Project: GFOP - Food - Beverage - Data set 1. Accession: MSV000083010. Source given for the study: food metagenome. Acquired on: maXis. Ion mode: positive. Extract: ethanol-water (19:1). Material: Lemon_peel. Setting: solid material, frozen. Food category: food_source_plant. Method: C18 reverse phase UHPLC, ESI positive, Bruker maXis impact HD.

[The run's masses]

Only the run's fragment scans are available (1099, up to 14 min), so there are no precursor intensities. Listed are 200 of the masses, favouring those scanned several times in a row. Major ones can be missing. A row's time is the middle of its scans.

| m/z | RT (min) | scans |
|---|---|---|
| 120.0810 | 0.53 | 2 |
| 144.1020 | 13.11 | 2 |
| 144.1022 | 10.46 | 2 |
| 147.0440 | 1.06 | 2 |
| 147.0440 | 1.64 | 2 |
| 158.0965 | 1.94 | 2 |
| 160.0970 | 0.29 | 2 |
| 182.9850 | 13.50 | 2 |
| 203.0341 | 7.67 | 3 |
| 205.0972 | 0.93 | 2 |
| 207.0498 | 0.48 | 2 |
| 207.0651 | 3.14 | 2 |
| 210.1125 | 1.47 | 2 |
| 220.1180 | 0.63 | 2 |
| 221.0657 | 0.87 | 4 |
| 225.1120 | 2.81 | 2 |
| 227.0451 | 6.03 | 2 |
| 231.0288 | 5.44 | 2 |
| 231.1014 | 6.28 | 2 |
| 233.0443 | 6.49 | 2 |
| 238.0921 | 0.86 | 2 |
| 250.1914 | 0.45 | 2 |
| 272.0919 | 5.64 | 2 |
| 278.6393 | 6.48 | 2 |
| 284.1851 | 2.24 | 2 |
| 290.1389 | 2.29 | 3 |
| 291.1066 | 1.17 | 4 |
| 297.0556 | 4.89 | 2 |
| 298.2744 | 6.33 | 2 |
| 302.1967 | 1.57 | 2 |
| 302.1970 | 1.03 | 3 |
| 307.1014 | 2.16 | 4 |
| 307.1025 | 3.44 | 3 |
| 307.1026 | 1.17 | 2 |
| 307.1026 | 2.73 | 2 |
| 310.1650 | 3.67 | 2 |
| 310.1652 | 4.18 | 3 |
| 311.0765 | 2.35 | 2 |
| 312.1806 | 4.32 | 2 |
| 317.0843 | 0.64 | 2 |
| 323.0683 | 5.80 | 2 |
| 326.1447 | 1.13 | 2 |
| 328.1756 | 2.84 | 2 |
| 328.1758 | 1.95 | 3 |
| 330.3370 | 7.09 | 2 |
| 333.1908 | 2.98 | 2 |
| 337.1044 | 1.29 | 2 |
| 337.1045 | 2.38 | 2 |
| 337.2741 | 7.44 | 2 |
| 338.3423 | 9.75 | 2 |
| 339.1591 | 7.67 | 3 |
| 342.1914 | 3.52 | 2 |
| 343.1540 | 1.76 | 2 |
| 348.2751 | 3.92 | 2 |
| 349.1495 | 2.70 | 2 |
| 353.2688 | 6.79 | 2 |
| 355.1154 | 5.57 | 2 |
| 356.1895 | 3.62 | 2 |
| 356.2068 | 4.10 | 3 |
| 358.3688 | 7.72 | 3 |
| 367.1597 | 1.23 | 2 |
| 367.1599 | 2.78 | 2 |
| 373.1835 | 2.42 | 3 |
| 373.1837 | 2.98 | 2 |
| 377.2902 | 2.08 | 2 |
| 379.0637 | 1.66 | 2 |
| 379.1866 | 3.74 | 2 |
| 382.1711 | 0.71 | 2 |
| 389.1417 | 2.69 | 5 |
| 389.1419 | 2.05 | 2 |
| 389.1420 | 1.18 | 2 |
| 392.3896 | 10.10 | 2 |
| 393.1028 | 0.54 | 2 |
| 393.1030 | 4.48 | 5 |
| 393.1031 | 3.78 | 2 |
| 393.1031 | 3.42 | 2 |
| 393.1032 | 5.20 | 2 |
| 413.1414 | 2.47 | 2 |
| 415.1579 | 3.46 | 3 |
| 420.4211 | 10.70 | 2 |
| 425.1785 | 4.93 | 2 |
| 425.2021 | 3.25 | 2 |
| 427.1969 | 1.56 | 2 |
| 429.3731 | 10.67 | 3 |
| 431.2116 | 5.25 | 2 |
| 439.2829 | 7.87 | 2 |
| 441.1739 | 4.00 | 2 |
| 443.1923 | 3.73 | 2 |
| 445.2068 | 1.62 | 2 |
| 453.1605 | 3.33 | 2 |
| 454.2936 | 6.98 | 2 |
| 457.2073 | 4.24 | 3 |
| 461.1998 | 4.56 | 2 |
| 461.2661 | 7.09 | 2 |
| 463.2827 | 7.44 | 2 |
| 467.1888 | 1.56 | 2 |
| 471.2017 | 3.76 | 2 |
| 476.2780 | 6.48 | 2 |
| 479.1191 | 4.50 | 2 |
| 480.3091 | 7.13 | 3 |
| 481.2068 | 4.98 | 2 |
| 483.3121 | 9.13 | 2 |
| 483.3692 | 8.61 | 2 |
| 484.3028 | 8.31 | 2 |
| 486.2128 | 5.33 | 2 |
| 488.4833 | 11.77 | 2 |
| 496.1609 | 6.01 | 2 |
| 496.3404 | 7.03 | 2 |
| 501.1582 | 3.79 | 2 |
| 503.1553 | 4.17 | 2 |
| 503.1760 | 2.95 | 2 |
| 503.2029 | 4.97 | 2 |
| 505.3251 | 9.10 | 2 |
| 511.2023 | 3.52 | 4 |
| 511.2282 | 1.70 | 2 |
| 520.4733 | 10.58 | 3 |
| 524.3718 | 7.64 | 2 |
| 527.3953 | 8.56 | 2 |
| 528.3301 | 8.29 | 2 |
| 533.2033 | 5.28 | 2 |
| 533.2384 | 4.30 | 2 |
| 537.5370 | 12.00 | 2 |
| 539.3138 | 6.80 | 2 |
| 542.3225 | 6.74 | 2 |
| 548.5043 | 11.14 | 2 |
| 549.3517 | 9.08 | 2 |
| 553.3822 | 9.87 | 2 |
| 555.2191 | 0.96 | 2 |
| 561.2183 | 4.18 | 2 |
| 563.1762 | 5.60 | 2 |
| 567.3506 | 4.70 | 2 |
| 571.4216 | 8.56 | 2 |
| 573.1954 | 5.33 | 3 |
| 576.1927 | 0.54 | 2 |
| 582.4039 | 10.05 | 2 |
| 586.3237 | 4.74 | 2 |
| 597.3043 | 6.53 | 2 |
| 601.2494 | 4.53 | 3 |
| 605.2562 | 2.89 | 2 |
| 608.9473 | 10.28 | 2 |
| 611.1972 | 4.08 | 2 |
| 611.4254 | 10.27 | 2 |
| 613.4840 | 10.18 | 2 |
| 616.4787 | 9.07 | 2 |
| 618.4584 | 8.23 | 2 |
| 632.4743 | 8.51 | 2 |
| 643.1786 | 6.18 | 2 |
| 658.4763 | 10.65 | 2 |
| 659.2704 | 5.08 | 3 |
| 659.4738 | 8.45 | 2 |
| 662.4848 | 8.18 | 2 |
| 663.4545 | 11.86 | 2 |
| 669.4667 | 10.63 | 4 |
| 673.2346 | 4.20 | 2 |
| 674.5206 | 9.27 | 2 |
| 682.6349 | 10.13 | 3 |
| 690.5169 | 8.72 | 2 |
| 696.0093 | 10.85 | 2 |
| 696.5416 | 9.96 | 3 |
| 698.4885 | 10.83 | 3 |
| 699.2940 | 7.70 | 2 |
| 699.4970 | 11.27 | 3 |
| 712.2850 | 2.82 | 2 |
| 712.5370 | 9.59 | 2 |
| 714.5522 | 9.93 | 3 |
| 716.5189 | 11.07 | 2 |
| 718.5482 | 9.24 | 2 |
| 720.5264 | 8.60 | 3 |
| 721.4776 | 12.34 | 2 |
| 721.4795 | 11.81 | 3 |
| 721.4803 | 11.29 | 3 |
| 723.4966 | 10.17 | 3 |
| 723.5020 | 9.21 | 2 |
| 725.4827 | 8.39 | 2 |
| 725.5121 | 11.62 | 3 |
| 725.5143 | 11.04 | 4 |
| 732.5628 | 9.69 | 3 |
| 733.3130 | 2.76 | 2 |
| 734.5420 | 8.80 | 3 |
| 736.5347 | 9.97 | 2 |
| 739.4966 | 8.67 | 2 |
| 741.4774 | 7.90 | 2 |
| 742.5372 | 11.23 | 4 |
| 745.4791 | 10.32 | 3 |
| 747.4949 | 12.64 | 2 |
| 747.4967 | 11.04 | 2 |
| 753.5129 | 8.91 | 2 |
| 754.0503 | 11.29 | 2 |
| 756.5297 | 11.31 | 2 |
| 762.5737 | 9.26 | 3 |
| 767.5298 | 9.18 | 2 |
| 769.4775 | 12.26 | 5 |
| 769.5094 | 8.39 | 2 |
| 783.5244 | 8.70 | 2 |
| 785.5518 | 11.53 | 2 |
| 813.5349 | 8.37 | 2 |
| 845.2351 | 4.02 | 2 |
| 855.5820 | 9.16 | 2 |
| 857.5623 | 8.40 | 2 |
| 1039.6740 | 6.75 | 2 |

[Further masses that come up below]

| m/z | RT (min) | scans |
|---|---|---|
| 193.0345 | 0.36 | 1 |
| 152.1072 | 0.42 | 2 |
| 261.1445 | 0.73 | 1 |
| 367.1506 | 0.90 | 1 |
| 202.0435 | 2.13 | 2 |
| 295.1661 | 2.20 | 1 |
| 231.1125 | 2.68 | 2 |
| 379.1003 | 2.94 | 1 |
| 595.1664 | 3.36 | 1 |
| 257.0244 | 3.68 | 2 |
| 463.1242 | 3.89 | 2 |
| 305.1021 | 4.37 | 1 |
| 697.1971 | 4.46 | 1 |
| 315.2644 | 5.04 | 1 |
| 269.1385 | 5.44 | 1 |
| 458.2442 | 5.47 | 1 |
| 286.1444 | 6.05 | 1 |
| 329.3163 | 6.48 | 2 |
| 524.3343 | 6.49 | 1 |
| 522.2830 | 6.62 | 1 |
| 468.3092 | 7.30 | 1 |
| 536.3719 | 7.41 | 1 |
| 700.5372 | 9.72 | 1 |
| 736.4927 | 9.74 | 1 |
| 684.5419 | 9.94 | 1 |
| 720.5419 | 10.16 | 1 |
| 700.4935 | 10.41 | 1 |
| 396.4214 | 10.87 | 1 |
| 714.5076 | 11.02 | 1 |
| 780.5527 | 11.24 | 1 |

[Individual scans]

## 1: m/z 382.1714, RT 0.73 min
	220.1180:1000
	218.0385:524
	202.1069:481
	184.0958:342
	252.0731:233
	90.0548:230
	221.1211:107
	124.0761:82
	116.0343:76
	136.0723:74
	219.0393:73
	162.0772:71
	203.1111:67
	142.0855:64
[M+H]+ of C15H27NO10; a weak lead is CC(C)(COC1OC(CO)C(O)C(O)C1O)C(O)C(=O)NCCC(=O)O or something close to it. Confidence 0.63. Class: Fatty Acyls. This scan alone may not settle the call.
Annotated peaks:
220.1180 C9H18NO5+
202.1069 C9H16NO4+
162.0772 C6H12NO4+
142.0855 C7H12NO2+
124.0761 C7H10NO+
116.0343 C4H6NO3+
90.0548 C3H8NO2+
Structure candidates for C15H27NO10 [M+H]+, most likely first:
CC(C)(COC1OC(CO)C(O)C(O)C1O)C(O)C(=O)NCCC(=O)O: 0.21
other: 0.79

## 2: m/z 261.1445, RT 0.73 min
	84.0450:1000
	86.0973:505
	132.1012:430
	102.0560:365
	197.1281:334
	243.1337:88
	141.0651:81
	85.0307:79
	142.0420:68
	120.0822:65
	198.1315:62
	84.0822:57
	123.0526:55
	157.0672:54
Likely gamma-Glutamylleucine, CC(C)CC(NC(=O)CCC(N)C(=O)O)C(=O)O or a close isomer (C11H20N2O5, [M+H]+). Confidence 0.85. Class: Carboxylic acids and derivatives. This scan alone may not settle the call.
Annotated peaks:
243.1337 C11H19N2O4+ loss of H2O
197.1281 C10H17N2O2+ loss of CH2O2 + H2O
141.0651 C6H9N2O2+
132.1012 C6H14NO2+
102.0560 C4H8NO2+
86.0973 C5H12N+
84.0450 C4H6NO+
Structure candidates for C11H20N2O5 [M+H]+, most likely first:
gamma-Glutamylleucine, CC(C)CC(NC(=O)CCC(N)C(=O)O)C(=O)O: 0.43
gamma-Glu-Ile, CCC(C)C(NC(=O)CCC(N)C(=O)O)C(=O)O: 0.04
CC(C)CC(NC(CCC(N)=O)C(=O)O)C(=O)O: 0.03
Glu-Leu, CC(C)CC(NC(=O)C(N)CCC(=O)O)C(=O)O: 0.03
other: 0.47

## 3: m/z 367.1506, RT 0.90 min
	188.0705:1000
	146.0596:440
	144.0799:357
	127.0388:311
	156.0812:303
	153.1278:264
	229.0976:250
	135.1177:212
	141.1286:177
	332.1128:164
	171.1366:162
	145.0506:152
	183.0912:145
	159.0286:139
[M+H]+ of C17H22N2O7; best candidate, uncertain: 1-beta-D-Glucopyranosyl-L-tryptophan, NC(Cc1cn(C2OC(CO)C(O)C(O)C2O)c2ccccc12)C(=O)O. Confidence 0.66. Class: Nucleoside and nucleotide analogues.
Annotated peaks:
332.1128 C17H18NO6+ loss of H2O + NH3
229.0976 C13H13N2O2+
188.0705 C11H10NO2+
183.0912 C12H11N2+
159.0286 C6H7O5+
156.0812 C11H10N+
153.1278 C10H17O+
146.0596 C9H8NO+
145.0506 C6H9O4+
135.1177 C10H15+
127.0388 C6H7O3+
Structure candidates for C17H22N2O7 [M+H]+, most likely first:
1-beta-D-Glucopyranosyl-L-tryptophan, NC(Cc1cn(C2OC(CO)C(O)C(O)C2O)c2ccccc12)C(=O)O: 0.66
Tryptophan 2-C-mannoside, NC(Cc1c(C2OC(CO)C(O)C(O)C2O)[nH]c2ccccc12)C(=O)O: 0.09
other: 0.25

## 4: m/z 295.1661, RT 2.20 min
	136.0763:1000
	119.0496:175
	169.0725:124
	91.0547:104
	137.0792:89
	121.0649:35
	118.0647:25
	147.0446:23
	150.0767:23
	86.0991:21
Putatively H-Tyr-Leu-OH (C15H22N2O4, [M+H]+): CC(C)CC(NC(=O)C(N)Cc1ccc(O)cc1)C(=O)O Alternative with the same formula: H-Tyr-Ile-OH (CCC(C)C(NC(=O)C(N)Cc1ccc(O)cc1)C(=O)O). Compound class: Organic acids and derivatives / Carboxylic acids and derivatives.
Annotated peaks:
150.0767 C5H12NO4+
147.0446 C9H7O2+
136.0763 C8H10NO+
121.0649 C8H9O+
119.0496 C8H7O+
91.0547 C7H7+

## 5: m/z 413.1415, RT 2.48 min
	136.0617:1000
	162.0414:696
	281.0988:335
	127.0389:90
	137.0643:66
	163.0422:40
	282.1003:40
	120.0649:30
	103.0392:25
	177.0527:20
[M+H]+ of N6-Threonylcarbamoyladenosine (C15H20N6O8); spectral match. CC(O)C(NC(=O)Nc1ncnc2c1ncn2C1OC(CO)C(O)C1O)C(=O)O. Class: Nucleosides, nucleotides, and analogues > Purine nucleosides.
Annotated peaks:
162.0414 C6H4N5O+
136.0617 C5H6N5+ protonated adenine
120.0649 C4H10NO3+ (*NC(C(=O)O)C(C)O)

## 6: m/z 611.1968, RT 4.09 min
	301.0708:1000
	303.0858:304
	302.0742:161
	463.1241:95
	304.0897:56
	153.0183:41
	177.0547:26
Likely Hesperidin, COc1ccc(C2CC(=O)c3c(O)cc(OC4OC(COC5OC(C)C(O)C(O)C5O)C(O)C(O)C4O)cc3O2)cc1O or a close isomer (C28H34O15, [M+H]+). Confidence 0.88. Class: Flavonoids.
Annotated peaks:
463.1241 C22H23O11+
303.0858 C16H15O6+
301.0708 C16H13O6+
153.0183 C7H5O4+
Structure candidates for C28H34O15 [M+H]+, most likely first:
Hesperidin, COc1ccc(C2CC(=O)c3c(O)cc(OC4OC(COC5OC(C)C(O)C(O)C5O)C(O)C(O)C4O)cc3O2)cc1O: 0.43
Neohesperidin, COc1ccc(C2CC(=O)c3c(O)cc(OC4OC(CO)C(O)C(O)C4OC4OC(C)C(O)C(O)C4O)cc3O2)cc1O: 0.11
other: 0.46

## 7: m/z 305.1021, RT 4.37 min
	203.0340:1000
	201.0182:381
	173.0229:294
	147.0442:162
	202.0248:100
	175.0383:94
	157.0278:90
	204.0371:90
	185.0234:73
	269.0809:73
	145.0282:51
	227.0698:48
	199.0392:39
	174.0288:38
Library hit: Heraclenol; C16H16O6; [M+H]+; CC(C)(O)C(O)COc1c2occc2cc2ccc(=O)oc12. Belongs to Coumarins and derivatives.
Annotated peaks:
269.0809 C16H13O4+ loss of 2 H2O
227.0698 C14H11O3+ loss of C2H6O3
203.0340 C11H7O4+ (*Oc1c2occc2cc2ccc(=O)oc12)
199.0392 C12H7O3+
175.0383 C10H7O3+
147.0442 C9H7O2+
145.0282 C9H5O2+

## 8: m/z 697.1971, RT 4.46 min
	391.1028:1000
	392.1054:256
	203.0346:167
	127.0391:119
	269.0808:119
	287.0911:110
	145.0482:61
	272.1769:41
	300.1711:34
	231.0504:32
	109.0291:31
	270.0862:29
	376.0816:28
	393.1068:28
[M+H]+ of C31H36O18; a weak lead is COc1cc(-c2oc3c(OC)c(O)c(OC)c(OC)c3c(=O)c2OC2OC(COC(=O)CC(C)(O)CC(=O)O)C(O)C(O)C2O)ccc1O or something close to it. Confidence 0.51.
Annotated peaks:
391.1028 C19H19O9+
287.0911 C16H15O5+
269.0808 C16H13O4+
203.0346 C11H7O4+
127.0391 C6H7O3+
Structure candidates for C31H36O18 [M+H]+, most likely first:
COc1cc(-c2oc3c(OC)c(O)c(OC)c(OC)c3c(=O)c2OC2OC(COC(=O)CC(C)(O)CC(=O)O)C(O)C(O)C2O)ccc1O: 0.37
other: 0.63

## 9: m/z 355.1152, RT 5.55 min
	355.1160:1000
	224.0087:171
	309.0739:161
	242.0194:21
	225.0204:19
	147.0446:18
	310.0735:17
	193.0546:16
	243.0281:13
[M+Na]+ of C18H20O6; best candidate, uncertain: CCOC(C)(C)C(O)COc1c2occc2cc2ccc(=O)oc12. Confidence 0.63. Class: Coumarins and derivatives.
Annotated peaks:
355.1160 C18H20NaO6+ (precursor)
309.0739 C16H14NaO5+ loss of C2H6O
243.0281 C13H7O5+
242.0194 C11H7NaO5+•
147.0446 C9H7O2+
Structure candidates for C18H20O6 [M+Na]+, most likely first:
CCOC(C)(C)C(O)COc1c2occc2cc2ccc(=O)oc12: 0.63
other: 0.37

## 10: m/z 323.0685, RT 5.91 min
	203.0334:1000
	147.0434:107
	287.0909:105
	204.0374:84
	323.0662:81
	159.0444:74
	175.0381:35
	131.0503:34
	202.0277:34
[M+H]+ of C16H15ClO5; best candidate, uncertain: CC(C)(Cl)C(O)COc1c2ccoc2cc2oc(=O)ccc12. Confidence 0.56. Class: Coumarins and derivatives.
Annotated peaks:
323.0662 C16H16ClO5+ (precursor)
287.0909 C16H15O5+ loss of HCl
203.0334 C11H7O4+
159.0444 C10H7O2+
147.0434 C9H7O2+
Structure candidates for C16H15ClO5 [M+H]+, most likely first:
CC(C)(Cl)C(O)COc1c2ccoc2cc2oc(=O)ccc12: 0.56
CC(C)(Cl)C(O)COc1coc2cc3oc(=O)ccc3cc12 (in silico): 0.03
other: 0.41

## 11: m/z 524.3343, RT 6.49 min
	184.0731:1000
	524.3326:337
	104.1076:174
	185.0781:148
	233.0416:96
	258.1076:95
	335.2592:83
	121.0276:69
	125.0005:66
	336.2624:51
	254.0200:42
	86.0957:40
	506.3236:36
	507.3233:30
A weak lead: LPC 17:1;O, C25H50NO8P, [M+H]+. Confidence 0.65.
Annotated peaks:
524.3326 C25H51NO8P+ (precursor)
233.0416 C5H14O8P+
184.0731 C5H15NO4P+
125.0005 C2H6O4P+
121.0276 C7H5O2+
104.1076 C5H14NO+

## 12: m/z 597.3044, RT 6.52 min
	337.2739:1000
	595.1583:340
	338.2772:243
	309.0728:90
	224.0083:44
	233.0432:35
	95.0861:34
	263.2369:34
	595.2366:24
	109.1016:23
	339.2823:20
A weak lead: LPI 18:2, C27H49O12P, [M+H]+. Confidence 0.63.
Annotated peaks:
337.2739 C21H37O3+
309.0728 C11H18O8P+

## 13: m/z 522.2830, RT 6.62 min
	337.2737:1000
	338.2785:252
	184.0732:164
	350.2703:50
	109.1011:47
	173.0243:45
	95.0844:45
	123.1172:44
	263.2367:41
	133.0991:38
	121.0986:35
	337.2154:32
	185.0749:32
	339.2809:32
A weak lead: LPS 18:2, C24H44NO9P, [M+H]+. Confidence 0.56.
Annotated peaks:
350.2703 C21H36NO3+
337.2737 C21H37O3+
263.2367 C18H31O+
184.0732 C5H15NO4P+
123.1172 C9H15+
109.1011 C8H13+

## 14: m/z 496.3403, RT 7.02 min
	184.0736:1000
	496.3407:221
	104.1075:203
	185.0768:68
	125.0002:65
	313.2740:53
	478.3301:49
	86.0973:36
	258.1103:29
Fragments are those of a lysophosphatidylcholine. Mass fits LPC 16:0, C24H50NO7P, as [M+H]+.
Annotated peaks:
496.3407 C24H51NO7P+ (precursor)
478.3301 C24H49NO6P+ loss of H2O
313.2740 C19H37O3+
184.0736 C5H15NO4P+
125.0002 C2H6O4P+
104.1075 C5H14NO+

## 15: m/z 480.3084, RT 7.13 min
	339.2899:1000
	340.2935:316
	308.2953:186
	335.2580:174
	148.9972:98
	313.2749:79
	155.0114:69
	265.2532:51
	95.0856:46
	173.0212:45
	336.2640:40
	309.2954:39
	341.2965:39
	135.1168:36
LPE 18:1, C23H46NO7P, [M+H]+; lysophosphatidylethanolamine by its class-specific fragments.
Annotated peaks:
339.2899 C21H39O3+
335.2580 C21H35O3+
313.2749 C19H37O3+
308.2953 C20H38NO+
265.2532 C18H33O+
173.0212 C3H10O6P+
155.0114 C3H8O5P+
95.0856 C7H11+

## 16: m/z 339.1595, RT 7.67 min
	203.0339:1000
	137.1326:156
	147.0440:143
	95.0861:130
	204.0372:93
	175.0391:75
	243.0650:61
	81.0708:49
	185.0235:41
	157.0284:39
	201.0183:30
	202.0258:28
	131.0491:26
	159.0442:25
Likely 8-geranyloxypsoralen, CC(C)=CCCC(C)=CCOc1c2occc2cc2ccc(=O)oc12 or a close isomer (C21H22O4, [M+H]+). Confidence 0.71. Class: Coumarins and derivatives.
Annotated peaks:
243.0650 C14H11O4+ loss of C7H12
203.0339 C11H7O4+
175.0391 C10H7O3+
147.0440 C9H7O2+
137.1326 C10H17+
95.0861 C7H11+
81.0708 C6H9+
Structure candidates for C21H22O4 [M+H]+, most likely first:
8-geranyloxypsoralen, CC(C)=CCCC(C)=CCOc1c2occc2cc2ccc(=O)oc12: 0.26
CC1=C(COc2c3occc3cc3ccc(=O)oc23)CC(C)(C)CC1: 0.08
other: 0.66

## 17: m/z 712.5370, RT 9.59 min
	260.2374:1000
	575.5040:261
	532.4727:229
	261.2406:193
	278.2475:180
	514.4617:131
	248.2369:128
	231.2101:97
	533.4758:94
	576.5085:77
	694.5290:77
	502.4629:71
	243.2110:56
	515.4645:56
A weak lead: HexCer 34:3;O3, C40H73NO9, [M+H]+. Confidence 0.67.
Annotated peaks:
575.5040 C37H67O4+
532.4727 C34H62NO3+
514.4617 C34H60NO2+
502.4629 C33H60NO2+
278.2475 C18H32NO+
260.2374 C18H30N+
248.2369 C17H30N+
243.2110 C18H27+
231.2101 C17H27+

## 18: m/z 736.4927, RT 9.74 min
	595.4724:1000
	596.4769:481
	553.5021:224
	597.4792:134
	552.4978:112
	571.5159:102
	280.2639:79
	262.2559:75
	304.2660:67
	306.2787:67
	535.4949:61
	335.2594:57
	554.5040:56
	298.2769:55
[M+H]+ of PE 36:6, C41H70NO8P (rule-based lipid annotation).
Annotated peaks:
595.4724 C39H63O4+
552.4978 C34H66NO4+
335.2594 C21H35O3+
306.2787 C20H36NO+
280.2639 C18H34NO+

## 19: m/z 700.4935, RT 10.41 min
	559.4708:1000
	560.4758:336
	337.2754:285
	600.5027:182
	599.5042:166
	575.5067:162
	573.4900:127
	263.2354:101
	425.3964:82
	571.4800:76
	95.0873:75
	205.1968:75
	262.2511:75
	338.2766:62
[M+H]+ of PE 33:3, C38H70NO8P (rule-based lipid annotation).
Annotated peaks:
573.4900 C37H65O4+
559.4708 C36H63O4+
337.2754 C21H37O3+

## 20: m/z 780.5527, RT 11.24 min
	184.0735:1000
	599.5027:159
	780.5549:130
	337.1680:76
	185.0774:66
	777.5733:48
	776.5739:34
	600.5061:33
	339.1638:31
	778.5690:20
Level 3: PC 36:5 | C44H78NO8P | [M+H]+. Only the total of carbons and double bonds is known.
Annotated peaks:
780.5549 C44H79NO8P+ (precursor)
599.5027 C39H67O4+
184.0735 C5H15NO4P+

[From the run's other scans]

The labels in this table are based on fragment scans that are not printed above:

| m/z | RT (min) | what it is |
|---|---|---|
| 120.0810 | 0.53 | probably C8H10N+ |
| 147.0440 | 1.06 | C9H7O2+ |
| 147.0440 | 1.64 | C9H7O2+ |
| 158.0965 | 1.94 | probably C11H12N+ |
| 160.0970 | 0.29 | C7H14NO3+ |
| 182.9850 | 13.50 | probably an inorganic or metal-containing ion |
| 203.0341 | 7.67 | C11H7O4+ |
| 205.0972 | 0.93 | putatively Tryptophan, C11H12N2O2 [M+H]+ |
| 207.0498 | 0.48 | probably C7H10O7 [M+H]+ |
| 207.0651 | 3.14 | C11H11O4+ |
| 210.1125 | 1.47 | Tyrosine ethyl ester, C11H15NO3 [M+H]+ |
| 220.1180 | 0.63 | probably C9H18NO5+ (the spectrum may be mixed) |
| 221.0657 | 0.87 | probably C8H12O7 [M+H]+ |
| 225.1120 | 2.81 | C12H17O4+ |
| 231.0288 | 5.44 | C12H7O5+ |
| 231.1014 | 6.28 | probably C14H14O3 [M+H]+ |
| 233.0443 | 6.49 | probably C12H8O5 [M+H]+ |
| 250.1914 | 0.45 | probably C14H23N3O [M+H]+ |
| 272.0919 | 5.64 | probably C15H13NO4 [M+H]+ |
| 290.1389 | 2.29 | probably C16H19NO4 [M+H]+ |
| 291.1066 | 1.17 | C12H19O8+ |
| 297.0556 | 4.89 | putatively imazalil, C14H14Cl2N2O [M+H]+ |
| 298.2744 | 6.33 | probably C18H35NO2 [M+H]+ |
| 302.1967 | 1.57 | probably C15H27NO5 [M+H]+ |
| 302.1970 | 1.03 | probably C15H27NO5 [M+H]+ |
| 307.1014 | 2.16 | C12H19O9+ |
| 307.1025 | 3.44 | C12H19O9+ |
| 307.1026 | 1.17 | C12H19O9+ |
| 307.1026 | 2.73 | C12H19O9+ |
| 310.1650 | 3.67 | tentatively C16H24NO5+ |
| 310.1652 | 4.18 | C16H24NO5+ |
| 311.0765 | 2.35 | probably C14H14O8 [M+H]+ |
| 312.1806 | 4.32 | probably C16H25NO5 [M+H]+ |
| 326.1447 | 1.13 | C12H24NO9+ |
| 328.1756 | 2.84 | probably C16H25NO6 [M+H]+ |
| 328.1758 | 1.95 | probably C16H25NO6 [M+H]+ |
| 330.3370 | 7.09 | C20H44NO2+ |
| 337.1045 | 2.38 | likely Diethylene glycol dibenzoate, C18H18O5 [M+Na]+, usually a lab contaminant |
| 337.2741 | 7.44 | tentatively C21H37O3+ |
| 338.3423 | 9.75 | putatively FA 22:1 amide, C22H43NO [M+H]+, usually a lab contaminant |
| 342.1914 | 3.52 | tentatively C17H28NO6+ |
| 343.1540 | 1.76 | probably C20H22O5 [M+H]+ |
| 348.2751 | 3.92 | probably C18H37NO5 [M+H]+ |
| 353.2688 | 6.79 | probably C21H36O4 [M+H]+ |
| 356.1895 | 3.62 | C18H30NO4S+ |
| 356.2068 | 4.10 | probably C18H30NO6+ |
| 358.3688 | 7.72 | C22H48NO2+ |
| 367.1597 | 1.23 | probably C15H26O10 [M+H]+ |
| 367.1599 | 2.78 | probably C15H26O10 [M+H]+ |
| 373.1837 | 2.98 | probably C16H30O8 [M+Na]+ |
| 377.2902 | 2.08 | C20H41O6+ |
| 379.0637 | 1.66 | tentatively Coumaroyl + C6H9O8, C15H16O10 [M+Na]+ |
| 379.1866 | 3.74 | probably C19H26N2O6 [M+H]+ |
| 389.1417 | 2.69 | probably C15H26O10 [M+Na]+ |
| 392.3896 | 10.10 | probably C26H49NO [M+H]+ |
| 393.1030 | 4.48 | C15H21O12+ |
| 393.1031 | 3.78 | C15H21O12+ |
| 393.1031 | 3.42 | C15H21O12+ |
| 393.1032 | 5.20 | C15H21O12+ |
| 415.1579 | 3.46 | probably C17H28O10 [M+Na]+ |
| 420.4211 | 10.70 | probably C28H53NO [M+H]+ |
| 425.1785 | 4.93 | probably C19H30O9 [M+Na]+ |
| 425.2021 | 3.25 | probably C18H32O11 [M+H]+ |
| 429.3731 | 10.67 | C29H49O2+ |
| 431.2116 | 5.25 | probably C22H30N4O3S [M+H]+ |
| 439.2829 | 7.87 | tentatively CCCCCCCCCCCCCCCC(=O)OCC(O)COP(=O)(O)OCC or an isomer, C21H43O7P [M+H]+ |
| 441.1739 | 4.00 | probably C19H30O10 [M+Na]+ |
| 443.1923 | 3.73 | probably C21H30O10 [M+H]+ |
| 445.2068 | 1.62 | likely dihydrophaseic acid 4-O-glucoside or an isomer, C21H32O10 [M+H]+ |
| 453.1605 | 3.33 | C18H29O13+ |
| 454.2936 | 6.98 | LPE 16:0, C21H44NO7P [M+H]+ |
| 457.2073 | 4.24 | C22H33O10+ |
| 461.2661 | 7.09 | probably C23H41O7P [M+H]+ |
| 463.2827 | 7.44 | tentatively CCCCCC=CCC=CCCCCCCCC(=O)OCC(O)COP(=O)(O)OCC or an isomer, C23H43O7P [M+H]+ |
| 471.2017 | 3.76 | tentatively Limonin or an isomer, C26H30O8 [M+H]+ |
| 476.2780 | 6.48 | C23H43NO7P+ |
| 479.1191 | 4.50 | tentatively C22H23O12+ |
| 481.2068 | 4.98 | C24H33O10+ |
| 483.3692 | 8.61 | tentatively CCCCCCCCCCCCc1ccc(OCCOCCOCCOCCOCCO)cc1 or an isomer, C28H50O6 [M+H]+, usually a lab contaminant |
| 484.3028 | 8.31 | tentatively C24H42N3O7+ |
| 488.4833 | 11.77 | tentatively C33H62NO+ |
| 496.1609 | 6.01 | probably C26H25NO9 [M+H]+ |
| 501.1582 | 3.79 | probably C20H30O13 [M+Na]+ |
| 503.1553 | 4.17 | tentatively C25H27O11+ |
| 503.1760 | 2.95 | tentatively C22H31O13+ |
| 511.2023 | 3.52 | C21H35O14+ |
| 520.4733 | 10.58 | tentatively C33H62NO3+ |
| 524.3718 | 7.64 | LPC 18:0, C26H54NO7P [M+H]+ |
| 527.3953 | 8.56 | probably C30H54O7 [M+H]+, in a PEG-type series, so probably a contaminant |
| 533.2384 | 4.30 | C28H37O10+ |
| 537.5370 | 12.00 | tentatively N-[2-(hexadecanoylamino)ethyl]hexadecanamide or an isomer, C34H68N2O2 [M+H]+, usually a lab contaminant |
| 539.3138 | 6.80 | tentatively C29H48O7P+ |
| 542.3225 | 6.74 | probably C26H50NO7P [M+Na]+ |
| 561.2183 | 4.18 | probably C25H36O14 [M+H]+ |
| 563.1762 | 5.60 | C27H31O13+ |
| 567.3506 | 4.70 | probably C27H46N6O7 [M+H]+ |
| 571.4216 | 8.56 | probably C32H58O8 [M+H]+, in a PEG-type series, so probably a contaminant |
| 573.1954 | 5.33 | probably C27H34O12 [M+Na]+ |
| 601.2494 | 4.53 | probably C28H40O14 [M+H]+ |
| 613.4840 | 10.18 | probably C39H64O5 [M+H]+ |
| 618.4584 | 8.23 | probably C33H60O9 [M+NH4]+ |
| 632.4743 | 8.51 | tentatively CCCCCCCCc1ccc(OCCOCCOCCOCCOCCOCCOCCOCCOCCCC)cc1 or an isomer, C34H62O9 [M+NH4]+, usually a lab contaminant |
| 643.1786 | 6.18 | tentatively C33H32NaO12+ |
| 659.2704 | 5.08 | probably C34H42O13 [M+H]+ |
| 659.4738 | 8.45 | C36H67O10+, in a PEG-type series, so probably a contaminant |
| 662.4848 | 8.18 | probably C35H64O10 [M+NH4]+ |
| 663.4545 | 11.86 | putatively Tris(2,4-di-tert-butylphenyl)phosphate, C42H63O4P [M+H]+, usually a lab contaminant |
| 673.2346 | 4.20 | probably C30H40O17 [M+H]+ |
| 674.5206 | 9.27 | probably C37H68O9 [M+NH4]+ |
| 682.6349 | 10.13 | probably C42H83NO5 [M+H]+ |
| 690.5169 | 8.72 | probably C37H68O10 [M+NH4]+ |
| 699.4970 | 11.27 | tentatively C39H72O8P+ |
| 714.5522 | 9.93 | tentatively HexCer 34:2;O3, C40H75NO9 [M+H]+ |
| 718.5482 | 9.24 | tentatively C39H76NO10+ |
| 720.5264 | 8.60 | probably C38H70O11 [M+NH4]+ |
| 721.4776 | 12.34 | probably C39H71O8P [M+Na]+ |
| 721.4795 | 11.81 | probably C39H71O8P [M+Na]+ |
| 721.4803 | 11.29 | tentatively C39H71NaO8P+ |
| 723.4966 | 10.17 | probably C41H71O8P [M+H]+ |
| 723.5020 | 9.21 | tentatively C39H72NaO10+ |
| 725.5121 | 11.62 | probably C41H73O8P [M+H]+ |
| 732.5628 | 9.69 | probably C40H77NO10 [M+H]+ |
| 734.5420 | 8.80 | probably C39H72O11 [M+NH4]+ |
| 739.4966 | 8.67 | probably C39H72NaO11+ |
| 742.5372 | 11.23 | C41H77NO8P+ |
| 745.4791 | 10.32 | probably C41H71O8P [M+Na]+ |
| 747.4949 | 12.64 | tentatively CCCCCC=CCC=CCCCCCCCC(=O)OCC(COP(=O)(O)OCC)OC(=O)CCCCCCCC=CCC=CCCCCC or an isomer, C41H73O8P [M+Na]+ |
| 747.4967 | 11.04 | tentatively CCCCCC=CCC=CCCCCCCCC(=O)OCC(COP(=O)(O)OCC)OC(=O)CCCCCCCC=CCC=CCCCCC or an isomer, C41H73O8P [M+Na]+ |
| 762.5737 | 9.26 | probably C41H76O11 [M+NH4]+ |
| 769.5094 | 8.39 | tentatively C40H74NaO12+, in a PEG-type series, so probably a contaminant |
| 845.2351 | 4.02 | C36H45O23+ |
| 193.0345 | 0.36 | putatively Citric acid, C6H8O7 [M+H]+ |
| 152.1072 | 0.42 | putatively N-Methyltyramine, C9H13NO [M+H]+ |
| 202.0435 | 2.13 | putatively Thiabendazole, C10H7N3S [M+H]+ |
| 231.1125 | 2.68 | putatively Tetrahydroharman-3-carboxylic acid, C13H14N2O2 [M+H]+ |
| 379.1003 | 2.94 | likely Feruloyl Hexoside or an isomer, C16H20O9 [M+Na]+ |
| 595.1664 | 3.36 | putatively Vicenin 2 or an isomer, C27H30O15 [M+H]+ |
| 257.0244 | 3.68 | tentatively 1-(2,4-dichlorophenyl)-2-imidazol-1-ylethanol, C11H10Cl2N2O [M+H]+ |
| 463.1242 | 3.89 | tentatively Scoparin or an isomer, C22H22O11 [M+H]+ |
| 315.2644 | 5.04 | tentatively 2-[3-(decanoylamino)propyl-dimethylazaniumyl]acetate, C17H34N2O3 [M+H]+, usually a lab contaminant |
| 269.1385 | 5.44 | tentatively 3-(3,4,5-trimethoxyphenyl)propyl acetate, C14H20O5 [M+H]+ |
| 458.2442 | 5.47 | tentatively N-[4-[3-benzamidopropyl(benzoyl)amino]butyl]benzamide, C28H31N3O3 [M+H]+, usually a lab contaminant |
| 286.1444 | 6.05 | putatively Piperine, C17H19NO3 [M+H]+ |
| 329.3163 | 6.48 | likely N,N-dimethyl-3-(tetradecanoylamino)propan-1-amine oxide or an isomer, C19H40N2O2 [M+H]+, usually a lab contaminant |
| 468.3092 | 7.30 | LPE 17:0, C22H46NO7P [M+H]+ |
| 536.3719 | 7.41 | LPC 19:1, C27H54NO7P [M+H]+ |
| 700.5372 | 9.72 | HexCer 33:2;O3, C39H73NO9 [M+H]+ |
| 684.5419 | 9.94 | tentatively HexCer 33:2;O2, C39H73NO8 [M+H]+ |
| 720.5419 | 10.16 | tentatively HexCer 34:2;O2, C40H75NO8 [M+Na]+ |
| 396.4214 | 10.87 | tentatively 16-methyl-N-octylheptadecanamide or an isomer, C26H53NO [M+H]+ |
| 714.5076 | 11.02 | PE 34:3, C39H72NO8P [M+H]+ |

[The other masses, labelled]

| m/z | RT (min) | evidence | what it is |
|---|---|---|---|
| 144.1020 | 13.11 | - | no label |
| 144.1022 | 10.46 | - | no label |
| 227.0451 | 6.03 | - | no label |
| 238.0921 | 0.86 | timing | probably [M+NH4]+ of the molecule that gives 221.0657 (C8H12O7) |
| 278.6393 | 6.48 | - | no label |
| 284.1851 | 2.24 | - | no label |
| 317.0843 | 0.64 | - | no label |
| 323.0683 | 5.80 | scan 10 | tentatively CC(C)(Cl)C(O)COc1c2ccoc2cc2oc(=O)ccc12, C16H15ClO5 [M+H]+ |
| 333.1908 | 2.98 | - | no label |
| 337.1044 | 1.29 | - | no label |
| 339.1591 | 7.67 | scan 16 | likely 8-geranyloxypsoralen or an isomer, C21H22O4 [M+H]+ |
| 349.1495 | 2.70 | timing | probably [M+H-H2O]+ of the molecule that gives 367.1599 (C15H26O10) |
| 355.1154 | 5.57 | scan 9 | tentatively CCOC(C)(C)C(O)COc1c2occc2cc2ccc(=O)oc12, C18H20O6 [M+Na]+ |
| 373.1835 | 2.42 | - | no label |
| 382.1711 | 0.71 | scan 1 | tentatively CC(C)(COC1OC(CO)C(O)C(O)C1O)C(O)C(=O)NCCC(=O)O or an isomer, C15H27NO10 [M+H]+ |
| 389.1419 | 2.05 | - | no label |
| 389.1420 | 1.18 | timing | probably [M+Na]+ of the molecule that gives 367.1597 (C15H26O10) |
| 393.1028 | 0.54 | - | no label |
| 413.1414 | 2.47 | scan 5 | putatively N6-Threonylcarbamoyladenosine, C15H20N6O8 [M+H]+ |
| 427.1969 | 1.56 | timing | probably [M+H-H2O]+ of the molecule that gives 445.2068 (likely dihydrophaseic acid 4-O-glucoside or an isomer) |
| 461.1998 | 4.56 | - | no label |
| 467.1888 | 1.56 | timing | probably [M+Na]+ of the molecule that gives 445.2068 (likely dihydrophaseic acid 4-O-glucoside or an isomer) |
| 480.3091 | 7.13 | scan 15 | LPE 18:1, C23H46NO7P [M+H]+ |
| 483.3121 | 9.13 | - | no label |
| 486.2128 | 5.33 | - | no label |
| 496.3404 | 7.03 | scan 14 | LPC 16:0, C24H50NO7P [M+H]+ |
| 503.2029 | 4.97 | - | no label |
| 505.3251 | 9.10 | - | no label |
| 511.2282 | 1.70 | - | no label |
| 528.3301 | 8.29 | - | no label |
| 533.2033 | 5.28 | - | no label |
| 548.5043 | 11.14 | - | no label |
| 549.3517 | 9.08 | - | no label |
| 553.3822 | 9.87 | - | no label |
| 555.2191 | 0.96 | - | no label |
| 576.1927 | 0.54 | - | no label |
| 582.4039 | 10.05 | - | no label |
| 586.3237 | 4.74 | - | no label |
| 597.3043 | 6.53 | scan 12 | tentatively LPI 18:2, C27H49O12P [M+H]+ |
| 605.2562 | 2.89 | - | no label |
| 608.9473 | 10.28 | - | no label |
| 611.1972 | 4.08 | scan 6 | likely Hesperidin or an isomer, C28H34O15 [M+H]+ |
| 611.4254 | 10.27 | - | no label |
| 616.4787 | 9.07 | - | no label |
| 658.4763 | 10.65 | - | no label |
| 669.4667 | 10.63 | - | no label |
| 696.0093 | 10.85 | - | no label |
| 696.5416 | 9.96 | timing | probably [M+H-H2O]+ of the molecule that gives 714.5522 (tentatively HexCer 34:2;O3) |
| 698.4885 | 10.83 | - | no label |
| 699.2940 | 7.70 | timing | probably [2M+Na]+ of the molecule that gives 339.1591 (likely 8-geranyloxypsoralen or an isomer) |
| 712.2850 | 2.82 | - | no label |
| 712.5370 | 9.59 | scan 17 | tentatively HexCer 34:3;O3, C40H73NO9 [M+H]+ |
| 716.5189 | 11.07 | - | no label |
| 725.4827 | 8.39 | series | likely a PEG-type polymer or detergent, in a series 44.026 Da apart in neutral mass |
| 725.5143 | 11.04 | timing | probably [M+H]+ of the molecule that gives 747.4967 (C41H73O8P) |
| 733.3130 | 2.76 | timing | probably [2M+H]+ of the molecule that gives 367.1599 (C15H26O10) |
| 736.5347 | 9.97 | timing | probably [M+Na]+ of the molecule that gives 714.5522 (tentatively HexCer 34:2;O3) |
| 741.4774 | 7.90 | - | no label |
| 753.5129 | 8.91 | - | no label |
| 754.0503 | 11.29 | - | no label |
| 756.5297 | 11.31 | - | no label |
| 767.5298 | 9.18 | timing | probably [M+Na]+ of the molecule that gives 762.5737 (C41H76O11) |
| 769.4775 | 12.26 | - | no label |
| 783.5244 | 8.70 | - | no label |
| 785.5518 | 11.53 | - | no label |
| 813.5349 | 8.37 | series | likely a PEG-type polymer or detergent, in a series 44.026 Da apart in neutral mass |
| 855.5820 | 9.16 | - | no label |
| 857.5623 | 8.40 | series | likely a PEG-type polymer or detergent, in a series 44.026 Da apart in neutral mass |
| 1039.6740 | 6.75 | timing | probably [2M+H]+ of the molecule that gives 542.3225 (C26H50NO7P) |
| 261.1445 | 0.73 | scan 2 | likely gamma-Glutamylleucine or an isomer, C11H20N2O5 [M+H]+ |
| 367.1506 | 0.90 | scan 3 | tentatively 1-beta-D-Glucopyranosyl-L-tryptophan, C17H22N2O7 [M+H]+ |
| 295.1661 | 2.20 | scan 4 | putatively H-Tyr-Leu-OH or an isomer, C15H22N2O4 [M+H]+ |
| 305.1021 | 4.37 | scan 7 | putatively Heraclenol, C16H16O6 [M+H]+ |
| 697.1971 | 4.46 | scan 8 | tentatively COc1cc(-c2oc3c(OC)c(O)c(OC)c(OC)c3c(=O)c2OC2OC(COC(=O)CC(C)(O)CC(=O)O)C(O)C(O)C2O)ccc1O or an isomer, C31H36O18 [M+H]+ |
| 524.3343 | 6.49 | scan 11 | tentatively LPC 17:1;O, C25H50NO8P [M+H]+ |
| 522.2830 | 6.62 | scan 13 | tentatively LPS 18:2, C24H44NO9P [M+H]+ |
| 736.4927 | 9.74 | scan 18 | PE 36:6, C41H70NO8P [M+H]+ |
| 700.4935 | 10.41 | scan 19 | PE 33:3, C38H70NO8P [M+H]+ |
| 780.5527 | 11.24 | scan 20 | PC 36:5, C44H78NO8P [M+H]+ |

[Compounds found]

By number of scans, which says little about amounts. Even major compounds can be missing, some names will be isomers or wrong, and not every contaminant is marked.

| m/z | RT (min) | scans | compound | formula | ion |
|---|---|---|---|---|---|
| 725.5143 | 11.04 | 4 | tentatively CCCCCC=CCC=CCCCCCCCC(=O)OCC(COP(=O)(O)OCC)OC(=O)CCCCCCCC=CCC=CCCCCC or an isomer | C41H73O8P | probably [M+H]+ |
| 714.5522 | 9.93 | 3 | tentatively HexCer 34:2;O3 | C40H75NO9 | [M+H]+ |
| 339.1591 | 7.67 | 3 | likely 8-geranyloxypsoralen or an isomer | C21H22O4 | [M+H]+ |
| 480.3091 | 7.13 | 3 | LPE 18:1 | C23H46NO7P | [M+H]+ |
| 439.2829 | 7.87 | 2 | tentatively CCCCCCCCCCCCCCCC(=O)OCC(O)COP(=O)(O)OCC or an isomer | C21H43O7P | [M+H]+ |
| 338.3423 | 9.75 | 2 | putatively FA 22:1 amide, usually a lab contaminant | C22H43NO | [M+H]+ |
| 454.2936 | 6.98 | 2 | LPE 16:0 | C21H44NO7P | [M+H]+ |
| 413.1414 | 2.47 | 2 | putatively N6-Threonylcarbamoyladenosine | C15H20N6O8 | [M+H]+ |
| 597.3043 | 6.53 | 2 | tentatively LPI 18:2 | C27H49O12P | [M+H]+ |
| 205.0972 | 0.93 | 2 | putatively Tryptophan | C11H12N2O2 | [M+H]+ |
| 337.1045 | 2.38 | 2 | likely Diethylene glycol dibenzoate, usually a lab contaminant | C18H18O5 | [M+Na]+ |
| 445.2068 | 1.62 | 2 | likely dihydrophaseic acid 4-O-glucoside or an isomer | C21H32O10 | [M+H]+ |
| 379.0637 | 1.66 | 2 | tentatively Coumaroyl + C6H9O8 | C15H16O10 | [M+Na]+ |
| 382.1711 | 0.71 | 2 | tentatively CC(C)(COC1OC(CO)C(O)C(O)C1O)C(O)C(=O)NCCC(=O)O or an isomer | C15H27NO10 | [M+H]+ |
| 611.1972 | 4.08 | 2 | likely Hesperidin or an isomer | C28H34O15 | [M+H]+ |
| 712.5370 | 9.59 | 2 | tentatively HexCer 34:3;O3 | C40H73NO9 | [M+H]+ |
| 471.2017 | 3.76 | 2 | tentatively Limonin or an isomer | C26H30O8 | [M+H]+ |
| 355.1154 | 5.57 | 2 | tentatively CCOC(C)(C)C(O)COc1c2occc2cc2ccc(=O)oc12 | C18H20O6 | [M+Na]+ |
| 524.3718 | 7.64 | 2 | LPC 18:0 | C26H54NO7P | [M+H]+ |
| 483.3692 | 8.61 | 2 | tentatively CCCCCCCCCCCCc1ccc(OCCOCCOCCOCCOCCO)cc1 or an isomer, usually a lab contaminant | C28H50O6 | [M+H]+ |
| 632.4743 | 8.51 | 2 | tentatively CCCCCCCCc1ccc(OCCOCCOCCOCCOCCOCCOCCOCCOCCCC)cc1 or an isomer, usually a lab contaminant | C34H62O9 | [M+NH4]+ |
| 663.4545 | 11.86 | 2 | putatively Tris(2,4-di-tert-butylphenyl)phosphate, usually a lab contaminant | C42H63O4P | [M+H]+ |
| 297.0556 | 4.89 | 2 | putatively imazalil | C14H14Cl2N2O | [M+H]+ |
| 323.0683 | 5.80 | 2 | tentatively CC(C)(Cl)C(O)COc1c2ccoc2cc2oc(=O)ccc12 | C16H15ClO5 | [M+H]+ |
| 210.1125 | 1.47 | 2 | Tyrosine ethyl ester | C11H15NO3 | [M+H]+ |
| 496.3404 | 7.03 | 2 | LPC 16:0 | C24H50NO7P | [M+H]+ |
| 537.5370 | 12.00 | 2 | tentatively N-[2-(hexadecanoylamino)ethyl]hexadecanamide or an isomer, usually a lab contaminant | C34H68N2O2 | [M+H]+ |
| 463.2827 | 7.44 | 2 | tentatively CCCCCC=CCC=CCCCCCCCC(=O)OCC(O)COP(=O)(O)OCC or an isomer | C23H43O7P | [M+H]+ |
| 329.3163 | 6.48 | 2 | likely N,N-dimethyl-3-(tetradecanoylamino)propan-1-amine oxide or an isomer, usually a lab contaminant | C19H40N2O2 | [M+H]+ |
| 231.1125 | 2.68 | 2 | putatively Tetrahydroharman-3-carboxylic acid | C13H14N2O2 | [M+H]+ |
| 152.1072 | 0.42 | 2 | putatively N-Methyltyramine | C9H13NO | [M+H]+ |
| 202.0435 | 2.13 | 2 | putatively Thiabendazole | C10H7N3S | [M+H]+ |
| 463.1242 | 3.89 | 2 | tentatively Scoparin or an isomer | C22H22O11 | [M+H]+ |
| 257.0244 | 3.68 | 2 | tentatively 1-(2,4-dichlorophenyl)-2-imidazol-1-ylethanol | C11H10Cl2N2O | [M+H]+ |
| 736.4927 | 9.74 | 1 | PE 36:6 | C41H70NO8P | [M+H]+ |
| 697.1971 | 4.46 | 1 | tentatively COc1cc(-c2oc3c(OC)c(O)c(OC)c(OC)c3c(=O)c2OC2OC(COC(=O)CC(C)(O)CC(=O)O)C(O)C(O)C2O)ccc1O or an isomer | C31H36O18 | [M+H]+ |
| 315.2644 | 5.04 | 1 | tentatively 2-[3-(decanoylamino)propyl-dimethylazaniumyl]acetate, usually a lab contaminant | C17H34N2O3 | [M+H]+ |
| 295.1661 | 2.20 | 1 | putatively H-Tyr-Leu-OH or an isomer | C15H22N2O4 | [M+H]+ |
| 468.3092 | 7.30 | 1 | LPE 17:0 | C22H46NO7P | [M+H]+ |
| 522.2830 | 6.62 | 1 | tentatively LPS 18:2 | C24H44NO9P | [M+H]+ |
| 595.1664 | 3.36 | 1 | putatively Vicenin 2 or an isomer | C27H30O15 | [M+H]+ |
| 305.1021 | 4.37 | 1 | putatively Heraclenol | C16H16O6 | [M+H]+ |
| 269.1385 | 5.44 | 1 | tentatively 3-(3,4,5-trimethoxyphenyl)propyl acetate | C14H20O5 | [M+H]+ |
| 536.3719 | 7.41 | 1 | LPC 19:1 | C27H54NO7P | [M+H]+ |
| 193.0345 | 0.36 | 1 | putatively Citric acid | C6H8O7 | [M+H]+ |
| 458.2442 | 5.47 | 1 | tentatively N-[4-[3-benzamidopropyl(benzoyl)amino]butyl]benzamide, usually a lab contaminant | C28H31N3O3 | [M+H]+ |
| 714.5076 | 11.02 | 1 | PE 34:3 | C39H72NO8P | [M+H]+ |
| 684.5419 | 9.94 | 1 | tentatively HexCer 33:2;O2 | C39H73NO8 | [M+H]+ |
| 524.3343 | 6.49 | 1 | tentatively LPC 17:1;O | C25H50NO8P | [M+H]+ |
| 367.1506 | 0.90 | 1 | tentatively 1-beta-D-Glucopyranosyl-L-tryptophan | C17H22N2O7 | [M+H]+ |
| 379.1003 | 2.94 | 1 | likely Feruloyl Hexoside or an isomer | C16H20O9 | [M+Na]+ |
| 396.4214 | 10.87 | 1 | tentatively 16-methyl-N-octylheptadecanamide or an isomer | C26H53NO | [M+H]+ |
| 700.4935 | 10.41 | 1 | PE 33:3 | C38H70NO8P | [M+H]+ |
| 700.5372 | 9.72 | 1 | HexCer 33:2;O3 | C39H73NO9 | [M+H]+ |
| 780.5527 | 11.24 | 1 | PC 36:5 | C44H78NO8P | [M+H]+ |
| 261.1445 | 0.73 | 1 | likely gamma-Glutamylleucine or an isomer | C11H20N2O5 | [M+H]+ |
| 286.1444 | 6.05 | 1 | putatively Piperine | C17H19NO3 | [M+H]+ |
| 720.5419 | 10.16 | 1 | tentatively HexCer 34:2;O2 | C40H75NO8 | [M+Na]+ |